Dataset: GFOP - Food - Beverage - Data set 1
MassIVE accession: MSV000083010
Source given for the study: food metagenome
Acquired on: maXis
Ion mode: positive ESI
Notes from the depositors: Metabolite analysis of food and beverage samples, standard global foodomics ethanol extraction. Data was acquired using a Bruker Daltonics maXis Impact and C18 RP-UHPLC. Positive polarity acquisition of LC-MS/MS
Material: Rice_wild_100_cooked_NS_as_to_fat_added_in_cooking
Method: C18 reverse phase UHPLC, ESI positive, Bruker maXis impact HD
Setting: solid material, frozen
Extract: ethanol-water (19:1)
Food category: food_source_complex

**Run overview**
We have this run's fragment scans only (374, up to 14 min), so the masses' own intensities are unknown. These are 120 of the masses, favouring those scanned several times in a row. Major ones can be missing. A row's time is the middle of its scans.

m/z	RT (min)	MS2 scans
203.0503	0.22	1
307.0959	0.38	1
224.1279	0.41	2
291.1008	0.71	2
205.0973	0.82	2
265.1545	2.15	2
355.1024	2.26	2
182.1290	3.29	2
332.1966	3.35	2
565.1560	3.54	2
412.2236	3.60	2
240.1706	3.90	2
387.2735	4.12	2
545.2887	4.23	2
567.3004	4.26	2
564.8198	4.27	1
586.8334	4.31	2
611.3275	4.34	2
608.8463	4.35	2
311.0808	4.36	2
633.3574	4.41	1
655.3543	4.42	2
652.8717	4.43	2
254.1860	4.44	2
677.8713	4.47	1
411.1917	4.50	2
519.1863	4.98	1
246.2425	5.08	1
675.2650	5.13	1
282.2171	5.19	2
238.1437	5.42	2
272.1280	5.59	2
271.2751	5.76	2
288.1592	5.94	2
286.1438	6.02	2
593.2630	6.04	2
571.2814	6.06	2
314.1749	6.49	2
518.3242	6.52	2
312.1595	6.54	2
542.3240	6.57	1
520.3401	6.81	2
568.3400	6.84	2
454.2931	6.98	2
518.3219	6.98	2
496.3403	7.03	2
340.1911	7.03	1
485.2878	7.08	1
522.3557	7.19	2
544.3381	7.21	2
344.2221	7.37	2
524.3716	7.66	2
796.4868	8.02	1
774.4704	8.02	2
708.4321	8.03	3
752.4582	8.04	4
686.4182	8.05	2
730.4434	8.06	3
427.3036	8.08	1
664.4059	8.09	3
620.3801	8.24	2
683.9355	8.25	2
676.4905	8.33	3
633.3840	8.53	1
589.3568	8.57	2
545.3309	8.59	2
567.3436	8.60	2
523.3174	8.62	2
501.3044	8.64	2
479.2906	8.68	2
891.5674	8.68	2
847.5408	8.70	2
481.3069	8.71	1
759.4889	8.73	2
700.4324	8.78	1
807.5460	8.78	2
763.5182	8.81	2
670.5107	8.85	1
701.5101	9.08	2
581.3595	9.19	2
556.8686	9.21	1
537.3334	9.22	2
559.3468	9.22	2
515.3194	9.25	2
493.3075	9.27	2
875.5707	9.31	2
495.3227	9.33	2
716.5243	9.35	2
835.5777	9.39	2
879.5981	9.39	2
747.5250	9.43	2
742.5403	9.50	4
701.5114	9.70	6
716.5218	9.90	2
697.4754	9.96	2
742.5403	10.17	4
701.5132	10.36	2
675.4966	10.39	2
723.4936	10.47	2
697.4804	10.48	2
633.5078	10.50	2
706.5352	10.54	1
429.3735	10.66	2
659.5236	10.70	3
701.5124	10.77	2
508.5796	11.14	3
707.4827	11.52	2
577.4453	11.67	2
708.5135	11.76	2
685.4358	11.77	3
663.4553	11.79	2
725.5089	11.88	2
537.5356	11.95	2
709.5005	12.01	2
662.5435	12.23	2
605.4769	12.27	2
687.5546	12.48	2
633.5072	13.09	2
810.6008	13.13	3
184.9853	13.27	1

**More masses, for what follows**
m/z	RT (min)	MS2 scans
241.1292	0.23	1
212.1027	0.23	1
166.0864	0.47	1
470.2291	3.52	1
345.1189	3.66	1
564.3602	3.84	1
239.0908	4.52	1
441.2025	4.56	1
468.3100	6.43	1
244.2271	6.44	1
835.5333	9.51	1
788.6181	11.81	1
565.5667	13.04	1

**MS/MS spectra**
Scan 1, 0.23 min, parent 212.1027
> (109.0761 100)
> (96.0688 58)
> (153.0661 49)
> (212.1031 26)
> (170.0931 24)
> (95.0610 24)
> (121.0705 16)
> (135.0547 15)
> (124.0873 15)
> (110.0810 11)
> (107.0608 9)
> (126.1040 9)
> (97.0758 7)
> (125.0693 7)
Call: [M+H]+ of C9H13N3O3, probably N-Acetyl-3-methylhistidine, CC(=O)NC(Cc1cncn1C)C(=O)O. Likely class: Carboxylic acids and derivatives.
Ranked candidates for C9H13N3O3 [M+H]+: N-Acetyl-3-methylhistidine, CC(=O)NC(Cc1cncn1C)C(=O)O (0.77); N-Acetyl-1-methyl-histidine, CC(=O)NC(Cc1cn(C)cn1)C(=O)O (0.03); other (0.20)
Fragment ions: 212.1031 C9H14N3O3+ precursor; 170.0931 C7H12N3O2+; 153.0661 C7H9N2O2+ (*C(Cc1cncn1C)C(=O)O); 135.0547 C7H7N2O+; 124.0873 C6H10N3+; 109.0761 C6H9N2+; 107.0608 C6H7N2+; 97.0758 C5H9N2+ (*Cc1cncn1C); 95.0610 C5H7N2+ (*Cc1cncn1C)

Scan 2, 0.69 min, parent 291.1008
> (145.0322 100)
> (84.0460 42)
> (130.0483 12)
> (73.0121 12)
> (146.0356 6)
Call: [M+H]+ of C11H18N2O5S, probably Glutamyl-S-allylcysteine, C=CCSCC(NC(=O)CCC(N)C(=O)O)C(=O)O. Likely class: Carboxylic acids and derivatives.
Ranked candidates for C11H18N2O5S [M+H]+: Glutamyl-S-allylcysteine, C=CCSCC(NC(=O)CCC(N)C(=O)O)C(=O)O (0.83); other (0.17)
Fragment ions: 145.0322 C6H9O2S+ (*C(CSCC=C)C(=O)O)

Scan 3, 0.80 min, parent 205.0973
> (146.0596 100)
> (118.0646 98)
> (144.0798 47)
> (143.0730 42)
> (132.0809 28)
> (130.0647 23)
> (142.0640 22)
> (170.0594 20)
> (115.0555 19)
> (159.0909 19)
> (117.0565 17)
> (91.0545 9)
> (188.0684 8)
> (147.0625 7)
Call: Tryptophan, C11H12N2O2, [M+H]+, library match (level 2). SMILES NC(Cc1c[nH]c2ccccc12)C(=O)O.
Fragment ions: 170.0594 C11H8NO+; 159.0909 C10H11N2+ tryptophan immonium; 146.0596 C9H8NO+; 143.0730 C10H9N+•; 132.0809 C9H10N+ (*Cc1c[nH]c2ccccc12); 130.0647 C9H8N+ indolylmethyl (quinolinium); 118.0646 C8H8N+ (*c1c[nH]c2ccccc12); 117.0565 C8H7N+•; 91.0545 C7H7+

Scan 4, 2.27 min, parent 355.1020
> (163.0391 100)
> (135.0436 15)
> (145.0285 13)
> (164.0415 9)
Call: Neutral formula C16H18O9 ([M+H]+); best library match Chlorogenic Acid, SMILES O=C(C=Cc1ccc(O)c(O)c1)OC1CC(O)(C(=O)O)CC(O)C1O. Ambiguous: Cryptochlorogenic acid (O=C(C=Cc1ccc(O)c(O)c1)OC1C(O)CC(O)(C(=O)O)CC1O) fits too. Compound class: Organic oxygen compounds > Organooxygen compounds.
Fragment ions: 163.0391 C9H7O3+; 145.0285 C9H5O2+; 135.0436 C8H7O2+

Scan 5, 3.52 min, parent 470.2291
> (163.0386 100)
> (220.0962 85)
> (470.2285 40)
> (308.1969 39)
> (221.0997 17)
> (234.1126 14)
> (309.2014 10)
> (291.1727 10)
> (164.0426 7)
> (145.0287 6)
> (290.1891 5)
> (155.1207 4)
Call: Tentatively NCCCN(CCCCNC(=O)C=Cc1ccc(O)c(O)c1)C(=O)C=Cc1ccc(O)c(O)c1 or a related isomer (C25H31N3O6, [M+H]+).
Fragment ions: 470.2285 C25H32N3O6+ precursor; 308.1969 C16H26N3O3+; 234.1126 C13H16NO3+; 220.0962 C12H14NO3+; 163.0386 C9H7O3+; 145.0287 C9H5O2+

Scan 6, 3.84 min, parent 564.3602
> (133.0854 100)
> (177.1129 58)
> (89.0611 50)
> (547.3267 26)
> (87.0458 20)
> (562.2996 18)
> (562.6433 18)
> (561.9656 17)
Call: dodecaethylene glycol, OCCOCCOCCOCCOCCOCCOCCOCCOCCOCCOCCOCCO; C24H50O13, [M+NH4]+. No standard was run. Likely class: Organooxygen compounds. This scan alone may not settle the call.
Ranked candidates for C24H50O13 [M+NH4]+: dodecaethylene glycol, OCCOCCOCCOCCOCCOCCOCCOCCOCCOCCOCCOCCO (0.93); other (0.07)
Fragment ions: 177.1129 C8H17O4+ (*CCOCCOCCOCCO); 133.0854 C6H13O3+ (*CCOCCOCCO)

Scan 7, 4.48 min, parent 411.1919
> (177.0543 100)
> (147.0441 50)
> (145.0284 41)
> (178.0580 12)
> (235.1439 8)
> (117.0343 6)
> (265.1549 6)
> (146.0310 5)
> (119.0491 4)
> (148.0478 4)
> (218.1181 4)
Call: [M+H]+ of C23H26N2O5, probably COc1cc(C=CC(=O)NCCCCNC(=O)C=Cc2ccc(O)cc2)ccc1O. Likely class: Cinnamic acids and derivatives.
Ranked candidates for C23H26N2O5 [M+H]+: COc1cc(C=CC(=O)NCCCCNC(=O)C=Cc2ccc(O)cc2)ccc1O (0.72); Coumaroyl feruloylputrescine, COc1cc(C=CC(=O)N(CCCCN)C(=O)C=Cc2ccc(O)cc2)ccc1O (0.04); other (0.24)
Fragment ions: 265.1549 C14H21N2O3+; 235.1439 C13H19N2O2+ (*NCCCCNC(=O)C=Cc1ccc(O)cc1); 218.1181 C13H16NO2+ (*CCCCNC(=O)C=Cc1ccc(O)cc1); 177.0543 C10H9O3+ feruloyl acylium; 147.0441 C9H7O2+ coumaroyl acylium; 145.0284 C9H5O2+; 119.0491 C8H7O+ (*C=Cc1ccc(O)cc1); 117.0343 C8H5O+

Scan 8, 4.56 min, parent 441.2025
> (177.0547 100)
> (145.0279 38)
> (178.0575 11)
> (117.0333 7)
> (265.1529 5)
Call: C24H28N2O6, [M+H]+: Diferuloyl putrescine or an isomer (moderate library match). COc1cc(C=CC(=O)NCCCCNC(=O)C=Cc2ccc(O)c(OC)c2)ccc1O.
Fragment ions: 177.0547 C10H9O3+; 145.0279 C9H5O2+; 117.0333 C8H5O+

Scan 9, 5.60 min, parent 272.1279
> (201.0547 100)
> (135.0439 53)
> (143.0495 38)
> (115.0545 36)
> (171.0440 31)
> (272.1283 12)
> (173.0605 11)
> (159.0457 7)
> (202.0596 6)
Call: Level 2: Piperyline | C16H17NO3 | [M+H]+ | O=C(C=CC=Cc1ccc2c(c1)OCO2)N1CCCC1 Isomers are not excluded. (Benzodioxoles).
Fragment ions: 272.1283 C16H18NO3+ precursor; 201.0547 C12H9O3+ (*C(=O)C=CC=Cc1ccc2c(c1)OCO2); 173.0605 C11H9O2+ (*C=CC=Cc1ccc2c(c1)OCO2); 171.0440 C11H7O2+; 143.0495 C10H7O+; 135.0439 C8H7O2+; 115.0545 C9H7+

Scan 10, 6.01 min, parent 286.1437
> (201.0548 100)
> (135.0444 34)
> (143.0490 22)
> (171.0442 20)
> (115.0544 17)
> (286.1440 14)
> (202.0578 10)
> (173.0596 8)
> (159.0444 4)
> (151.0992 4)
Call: Neutral formula C17H19NO3 ([M+H]+); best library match Piperine, SMILES O=C(C=CC=Cc1ccc2c(c1)OCO2)N1CCCCC1. No standard was run, so an isomer is possible.
Fragment ions: 286.1440 C17H20NO3+ precursor; 201.0548 C12H9O3+ (*C(=O)C=CC=Cc1ccc2c(c1)OCO2); 173.0596 C11H9O2+ (*C=CC=Cc1ccc2c(c1)OCO2); 171.0442 C11H7O2+; 159.0444 C10H7O2+; 143.0490 C10H7O+; 135.0444 C8H7O2+; 115.0544 C9H7+

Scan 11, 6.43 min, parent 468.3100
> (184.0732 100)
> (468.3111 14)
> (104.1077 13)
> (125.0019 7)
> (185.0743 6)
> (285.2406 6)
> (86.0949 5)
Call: lysophosphatidylcholine; LPC 14:0; C22H46NO7P; [M+H]+.
Fragment ions: 468.3111 C22H47NO7P+ precursor; 184.0732 C5H15NO4P+; 104.1077 C5H14NO+

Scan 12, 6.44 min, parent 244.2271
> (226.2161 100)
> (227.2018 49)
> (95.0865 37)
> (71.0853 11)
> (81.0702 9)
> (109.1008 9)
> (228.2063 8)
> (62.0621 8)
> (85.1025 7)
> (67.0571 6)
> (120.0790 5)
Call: Tentatively N-lauroylethanolamine, CCCCCCCCCCCC(=O)NCCO or a related isomer (C14H29NO2, [M+H]+). Likely class: Organonitrogen compounds.
Fragment ions: 226.2161 C14H28NO+; 109.1008 C8H13+; 95.0865 C7H11+; 81.0702 C6H9+; 71.0853 C5H11+

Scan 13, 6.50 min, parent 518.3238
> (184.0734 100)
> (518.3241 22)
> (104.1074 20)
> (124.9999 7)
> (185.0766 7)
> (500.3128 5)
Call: Level 3: LPC 18:3 | C26H48NO7P | [M+H]+.
Fragment ions: 518.3241 C26H49NO7P+ precursor; 500.3128 C26H47NO6P+; 184.0734 C5H15NO4P+; 124.9999 C2H6O4P+; 104.1074 C5H14NO+

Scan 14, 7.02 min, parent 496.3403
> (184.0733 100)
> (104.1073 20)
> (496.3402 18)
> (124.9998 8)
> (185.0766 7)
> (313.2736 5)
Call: Level 3: LPC 16:0 | C24H50NO7P | [M+H]+. The spectrum gives chain length, not branching or attachment site.
Fragment ions: 496.3402 C24H51NO7P+ precursor; 313.2736 C19H37O3+; 184.0733 C5H15NO4P+; 124.9998 C2H6O4P+; 104.1073 C5H14NO+

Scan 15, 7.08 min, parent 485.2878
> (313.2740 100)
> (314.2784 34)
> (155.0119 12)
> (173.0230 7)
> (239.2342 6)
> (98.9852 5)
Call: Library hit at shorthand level: LPG 16:0 | C22H45O9P | [M+H]+. Branching and the place of the chain on the backbone are not determined. Class: lysophosphatidylglycerol.
Fragment ions: 313.2740 C19H37O3+

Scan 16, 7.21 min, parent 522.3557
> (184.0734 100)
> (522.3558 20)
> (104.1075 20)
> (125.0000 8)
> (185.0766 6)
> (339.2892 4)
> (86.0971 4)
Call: [M+H]+ of LPC 18:1, C26H52NO7P (rule-based lipid annotation). Double-bond position and branching are not determined.
Fragment ions: 522.3558 C26H53NO7P+ precursor; 339.2892 C21H39O3+; 184.0734 C5H15NO4P+; 125.0000 C2H6O4P+; 104.1075 C5H14NO+; 86.0971 C5H12N+

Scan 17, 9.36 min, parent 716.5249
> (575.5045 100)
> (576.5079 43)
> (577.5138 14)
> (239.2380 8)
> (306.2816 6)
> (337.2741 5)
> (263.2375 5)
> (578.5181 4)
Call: Lipid: PE 34:2 (C39H74NO8P, [M+H]+). Only the total of carbons and double bonds is known.
Fragment ions: 575.5045 C37H67O4+; 337.2741 C21H37O3+; 263.2375 C18H31O+; 239.2380 C16H31O+

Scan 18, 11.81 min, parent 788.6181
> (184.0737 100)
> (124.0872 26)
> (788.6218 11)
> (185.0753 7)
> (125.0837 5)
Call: phosphatidylcholine; PC 36:1; C44H86NO8P; [M+H]+. Only the total of carbons and double bonds is known.
Fragment ions: 788.6218 C44H87NO8P+ precursor; 184.0737 C5H15NO4P+

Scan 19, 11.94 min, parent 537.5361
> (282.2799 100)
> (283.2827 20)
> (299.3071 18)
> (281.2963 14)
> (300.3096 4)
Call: Tentatively N-[2-(hexadecanoylamino)ethyl]hexadecanamide, CCCCCCCCCCCCCCCC(=O)NCCNC(=O)CCCCCCCCCCCCCCC or a related isomer (C34H68N2O2, [M+H]+).
Fragment ions: 299.3071 C18H39N2O+; 282.2799 C18H36NO+; 281.2963 C18H37N2+

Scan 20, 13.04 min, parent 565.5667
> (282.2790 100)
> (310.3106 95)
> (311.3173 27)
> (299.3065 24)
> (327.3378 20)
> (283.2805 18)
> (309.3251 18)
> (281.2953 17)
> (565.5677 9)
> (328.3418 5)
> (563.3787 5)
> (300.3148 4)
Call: Tentatively N-[2-(hexadecanoylamino)ethyl]octadecanamide, CCCCCCCCCCCCCCCCCC(=O)NCCNC(=O)CCCCCCCCCCCCCCC or a related isomer (C36H72N2O2, [M+H]+). Likely class: Fatty Acyls.
Fragment ions: 565.5677 C36H73N2O2+ precursor; 327.3378 C20H43N2O+; 310.3106 C20H40NO+; 299.3065 C18H39N2O+; 282.2790 C18H36NO+; 281.2953 C18H37N2+

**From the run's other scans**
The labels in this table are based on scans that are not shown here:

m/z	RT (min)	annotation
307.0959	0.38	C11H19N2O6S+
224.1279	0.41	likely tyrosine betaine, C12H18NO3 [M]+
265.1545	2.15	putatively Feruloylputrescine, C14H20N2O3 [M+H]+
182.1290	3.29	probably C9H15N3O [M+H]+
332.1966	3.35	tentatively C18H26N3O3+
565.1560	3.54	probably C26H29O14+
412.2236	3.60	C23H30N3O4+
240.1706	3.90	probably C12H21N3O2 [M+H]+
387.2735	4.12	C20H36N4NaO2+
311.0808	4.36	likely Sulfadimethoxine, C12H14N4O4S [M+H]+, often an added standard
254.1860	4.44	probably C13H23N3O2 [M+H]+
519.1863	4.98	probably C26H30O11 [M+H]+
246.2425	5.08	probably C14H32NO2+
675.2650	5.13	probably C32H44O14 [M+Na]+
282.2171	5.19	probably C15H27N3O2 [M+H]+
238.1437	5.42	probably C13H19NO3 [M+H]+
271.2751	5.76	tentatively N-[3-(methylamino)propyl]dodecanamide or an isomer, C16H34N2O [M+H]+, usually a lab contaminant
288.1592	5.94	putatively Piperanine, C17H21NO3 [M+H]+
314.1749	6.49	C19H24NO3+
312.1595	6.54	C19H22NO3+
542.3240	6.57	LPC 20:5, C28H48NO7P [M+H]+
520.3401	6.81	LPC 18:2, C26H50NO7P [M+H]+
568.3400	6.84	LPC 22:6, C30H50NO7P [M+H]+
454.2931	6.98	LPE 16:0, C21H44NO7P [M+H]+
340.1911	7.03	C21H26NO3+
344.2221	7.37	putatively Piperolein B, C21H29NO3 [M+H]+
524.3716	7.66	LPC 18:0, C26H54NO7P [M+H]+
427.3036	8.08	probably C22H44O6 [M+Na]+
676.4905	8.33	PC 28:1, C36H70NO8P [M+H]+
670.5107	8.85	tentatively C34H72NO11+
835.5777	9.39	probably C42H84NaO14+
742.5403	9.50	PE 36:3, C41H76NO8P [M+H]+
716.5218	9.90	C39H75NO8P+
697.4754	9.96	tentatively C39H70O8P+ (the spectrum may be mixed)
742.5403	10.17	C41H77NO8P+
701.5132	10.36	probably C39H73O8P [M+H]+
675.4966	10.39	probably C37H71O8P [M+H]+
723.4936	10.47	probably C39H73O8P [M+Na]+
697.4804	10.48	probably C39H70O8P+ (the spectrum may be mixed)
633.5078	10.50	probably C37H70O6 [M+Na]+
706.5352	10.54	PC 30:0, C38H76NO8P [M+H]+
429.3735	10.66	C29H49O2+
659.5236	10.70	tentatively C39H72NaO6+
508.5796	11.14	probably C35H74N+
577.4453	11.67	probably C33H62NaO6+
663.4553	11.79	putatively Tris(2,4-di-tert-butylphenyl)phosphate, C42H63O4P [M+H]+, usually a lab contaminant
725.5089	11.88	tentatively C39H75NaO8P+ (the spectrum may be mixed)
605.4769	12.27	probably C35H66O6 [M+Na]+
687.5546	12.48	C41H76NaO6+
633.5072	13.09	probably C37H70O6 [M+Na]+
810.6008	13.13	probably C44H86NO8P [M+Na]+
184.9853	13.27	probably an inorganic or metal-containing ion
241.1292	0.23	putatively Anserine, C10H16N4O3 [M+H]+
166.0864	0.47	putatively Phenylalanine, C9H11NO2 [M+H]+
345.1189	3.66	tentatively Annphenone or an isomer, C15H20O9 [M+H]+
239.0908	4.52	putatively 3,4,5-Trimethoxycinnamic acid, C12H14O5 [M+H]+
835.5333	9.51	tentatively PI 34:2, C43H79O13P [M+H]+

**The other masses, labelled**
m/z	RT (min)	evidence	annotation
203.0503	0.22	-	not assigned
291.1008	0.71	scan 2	likely Glutamyl-S-allylcysteine, C11H18N2O5S [M+H]+
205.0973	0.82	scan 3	putatively Tryptophan, C11H12N2O2 [M+H]+
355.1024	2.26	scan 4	putatively Chlorogenic Acid or an isomer, C16H18O9 [M+H]+
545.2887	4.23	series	likely a PEG-type polymer or detergent, in a series with steps of C2H4O
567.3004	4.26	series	likely a PEG-type polymer or detergent, in a series with steps of C2H4O
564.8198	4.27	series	likely a PEG-type polymer or detergent, in a series with steps of C2H4O
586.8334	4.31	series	likely a PEG-type polymer or detergent, in a series with steps of C2H4O
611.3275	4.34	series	likely a PEG-type polymer or detergent, in a series with steps of C2H4O
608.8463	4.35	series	likely a PEG-type polymer or detergent, in a series with steps of C2H4O
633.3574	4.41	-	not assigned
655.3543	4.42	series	likely a PEG-type polymer or detergent, in a series with steps of C2H4O
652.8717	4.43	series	likely a PEG-type polymer or detergent, in a series with steps of C2H4O
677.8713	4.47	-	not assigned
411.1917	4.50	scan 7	likely COc1cc(C=CC(=O)NCCCCNC(=O)C=Cc2ccc(O)cc2)ccc1O, C23H26N2O5 [M+H]+
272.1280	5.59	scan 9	putatively Piperyline, C16H17NO3 [M+H]+
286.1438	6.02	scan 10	putatively Piperine, C17H19NO3 [M+H]+
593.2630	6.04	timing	probably [2M+Na]+ of the molecule that gives 286.1438 (putatively Piperine)
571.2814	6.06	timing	probably [2M+H]+ of the molecule that gives 286.1438 (putatively Piperine)
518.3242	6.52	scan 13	LPC 18:3, C26H48NO7P [M+H]+
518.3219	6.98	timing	probably [M+Na]+ of the molecule that gives 496.3403 (LPC 16:0)
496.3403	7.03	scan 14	LPC 16:0, C24H50NO7P [M+H]+
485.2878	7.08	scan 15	putatively LPG 16:0, C22H45O9P [M+H]+
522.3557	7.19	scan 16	LPC 18:1, C26H52NO7P [M+H]+
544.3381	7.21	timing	probably [M+Na]+ of the molecule that gives 522.3557 (LPC 18:1)
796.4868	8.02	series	likely a PEG-type polymer or detergent, in a series with steps of C2H4O
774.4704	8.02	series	likely a PEG-type polymer or detergent, in a series with steps of C2H4O
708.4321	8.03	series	likely a PEG-type polymer or detergent, in a series with steps of C2H4O
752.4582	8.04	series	likely a PEG-type polymer or detergent, in a series with steps of C2H4O
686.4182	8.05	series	likely a PEG-type polymer or detergent, in a series with steps of C2H4O
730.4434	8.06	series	likely a PEG-type polymer or detergent, in a series with steps of C2H4O
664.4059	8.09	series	likely a PEG-type polymer or detergent, in a series with steps of C2H4O
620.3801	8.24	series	likely a PEG-type polymer or detergent, in a series with steps of C2H4O
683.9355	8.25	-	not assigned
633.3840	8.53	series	likely a PEG-type polymer or detergent, in a series with steps of C2H4O
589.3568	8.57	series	likely a PEG-type polymer or detergent, in a series with steps of C2H4O
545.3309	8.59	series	likely a PEG-type polymer or detergent, in a series with steps of C2H4O
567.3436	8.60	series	likely a PEG-type polymer or detergent, in a series with steps of C2H4O
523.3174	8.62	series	likely a PEG-type polymer or detergent, in a series with steps of C2H4O
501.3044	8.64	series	likely a PEG-type polymer or detergent, in a series with steps of C2H4O
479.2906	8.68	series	likely a PEG-type polymer or detergent, in a series with steps of C2H4O
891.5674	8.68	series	likely a PEG-type polymer or detergent, in a series with steps of C2H4O
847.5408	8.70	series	likely a PEG-type polymer or detergent, in a series with steps of C2H4O
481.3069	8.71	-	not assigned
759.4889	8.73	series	likely a PEG-type polymer or detergent, in a series with steps of C2H4O
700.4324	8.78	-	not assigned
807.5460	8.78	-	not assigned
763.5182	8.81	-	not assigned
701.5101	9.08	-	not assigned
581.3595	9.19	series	likely a PEG-type polymer or detergent, in a series with steps of C2H4O
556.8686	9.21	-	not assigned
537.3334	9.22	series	likely a PEG-type polymer or detergent, in a series with steps of C2H4O
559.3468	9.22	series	likely a PEG-type polymer or detergent, in a series with steps of C2H4O
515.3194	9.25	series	likely a PEG-type polymer or detergent, in a series with steps of C2H4O
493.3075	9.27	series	likely a PEG-type polymer or detergent, in a series with steps of C2H4O
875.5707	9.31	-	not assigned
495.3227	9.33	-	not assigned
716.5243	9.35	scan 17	PE 34:2, C39H74NO8P [M+H]+
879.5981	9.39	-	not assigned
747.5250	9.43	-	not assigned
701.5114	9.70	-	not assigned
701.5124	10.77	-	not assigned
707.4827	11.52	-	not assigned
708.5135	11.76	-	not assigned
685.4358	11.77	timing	probably [M+Na]+ of the molecule that gives 663.4553 (putatively Tris(2,4-di-tert-butylphenyl)phosphate), usually a lab contaminant
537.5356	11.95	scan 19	tentatively N-[2-(hexadecanoylamino)ethyl]hexadecanamide or an isomer, C34H68N2O2 [M+H]+, usually a lab contaminant
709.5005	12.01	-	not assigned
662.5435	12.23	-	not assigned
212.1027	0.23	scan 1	likely N-Acetyl-3-methylhistidine, C9H13N3O3 [M+H]+
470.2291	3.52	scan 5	tentatively NCCCN(CCCCNC(=O)C=Cc1ccc(O)c(O)c1)C(=O)C=Cc1ccc(O)c(O)c1 or an isomer, C25H31N3O6 [M+H]+
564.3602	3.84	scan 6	likely dodecaethylene glycol, C24H50O13 [M+NH4]+, usually a lab contaminant
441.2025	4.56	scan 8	tentatively Diferuloyl putrescine or an isomer, C24H28N2O6 [M+H]+
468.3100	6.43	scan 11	LPC 14:0, C22H46NO7P [M+H]+
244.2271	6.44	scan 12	tentatively N-lauroylethanolamine or an isomer, C14H29NO2 [M+H]+
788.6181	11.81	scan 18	PC 36:1, C44H86NO8P [M+H]+
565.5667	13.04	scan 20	tentatively N-[2-(hexadecanoylamino)ethyl]octadecanamide or an isomer, C36H72N2O2 [M+H]+, usually a lab contaminant

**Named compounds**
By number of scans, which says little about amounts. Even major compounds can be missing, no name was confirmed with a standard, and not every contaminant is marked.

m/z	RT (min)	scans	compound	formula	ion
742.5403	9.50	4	PE 36:3	C41H76NO8P	[M+H]+
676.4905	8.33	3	PC 28:1	C36H70NO8P	[M+H]+
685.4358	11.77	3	putatively Tris(2,4-di-tert-butylphenyl)phosphate, usually a lab contaminant	C42H63O4P	probably [M+Na]+
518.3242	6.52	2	LPC 18:3	C26H48NO7P	[M+H]+
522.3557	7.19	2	LPC 18:1	C26H52NO7P	[M+H]+
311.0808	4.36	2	likely Sulfadimethoxine, often an added standard	C12H14N4O4S	[M+H]+
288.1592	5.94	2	putatively Piperanine	C17H21NO3	[M+H]+
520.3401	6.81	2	LPC 18:2	C26H50NO7P	[M+H]+
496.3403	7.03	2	LPC 16:0	C24H50NO7P	[M+H]+
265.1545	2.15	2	putatively Feruloylputrescine	C14H20N2O3	[M+H]+
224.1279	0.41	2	likely tyrosine betaine	C12H18NO3	[M]+
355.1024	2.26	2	putatively Chlorogenic Acid or an isomer	C16H18O9	[M+H]+
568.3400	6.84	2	LPC 22:6	C30H50NO7P	[M+H]+
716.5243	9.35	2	PE 34:2	C39H74NO8P	[M+H]+
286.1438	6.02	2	putatively Piperine	C17H19NO3	[M+H]+
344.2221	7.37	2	putatively Piperolein B	C21H29NO3	[M+H]+
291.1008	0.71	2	likely Glutamyl-S-allylcysteine	C11H18N2O5S	[M+H]+
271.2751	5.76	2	tentatively N-[3-(methylamino)propyl]dodecanamide or an isomer, usually a lab contaminant	C16H34N2O	[M+H]+
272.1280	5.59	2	putatively Piperyline	C16H17NO3	[M+H]+
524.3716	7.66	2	LPC 18:0	C26H54NO7P	[M+H]+
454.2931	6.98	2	LPE 16:0	C21H44NO7P	[M+H]+
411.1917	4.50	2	likely COc1cc(C=CC(=O)NCCCCNC(=O)C=Cc2ccc(O)cc2)ccc1O	C23H26N2O5	[M+H]+
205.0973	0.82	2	putatively Tryptophan	C11H12N2O2	[M+H]+
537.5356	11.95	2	tentatively N-[2-(hexadecanoylamino)ethyl]hexadecanamide or an isomer, usually a lab contaminant	C34H68N2O2	[M+H]+
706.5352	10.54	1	PC 30:0	C38H76NO8P	[M+H]+
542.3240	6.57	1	LPC 20:5	C28H48NO7P	[M+H]+
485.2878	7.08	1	putatively LPG 16:0	C22H45O9P	[M+H]+
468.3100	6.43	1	LPC 14:0	C22H46NO7P	[M+H]+
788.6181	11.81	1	PC 36:1	C44H86NO8P	[M+H]+
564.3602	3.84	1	likely dodecaethylene glycol, usually a lab contaminant	C24H50O13	[M+NH4]+
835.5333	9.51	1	tentatively PI 34:2	C43H79O13P	[M+H]+
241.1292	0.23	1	putatively Anserine	C10H16N4O3	[M+H]+
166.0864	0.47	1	putatively Phenylalanine	C9H11NO2	[M+H]+
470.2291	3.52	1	tentatively NCCCN(CCCCNC(=O)C=Cc1ccc(O)c(O)c1)C(=O)C=Cc1ccc(O)c(O)c1 or an isomer	C25H31N3O6	[M+H]+
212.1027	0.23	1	likely N-Acetyl-3-methylhistidine	C9H13N3O3	[M+H]+
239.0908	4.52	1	putatively 3,4,5-Trimethoxycinnamic acid	C12H14O5	[M+H]+
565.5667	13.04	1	tentatively N-[2-(hexadecanoylamino)ethyl]octadecanamide or an isomer, usually a lab contaminant	C36H72N2O2	[M+H]+
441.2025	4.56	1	tentatively Diferuloyl putrescine or an isomer	C24H28N2O6	[M+H]+
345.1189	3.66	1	tentatively Annphenone or an isomer	C15H20O9	[M+H]+
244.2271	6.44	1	tentatively N-lauroylethanolamine or an isomer	C14H29NO2	[M+H]+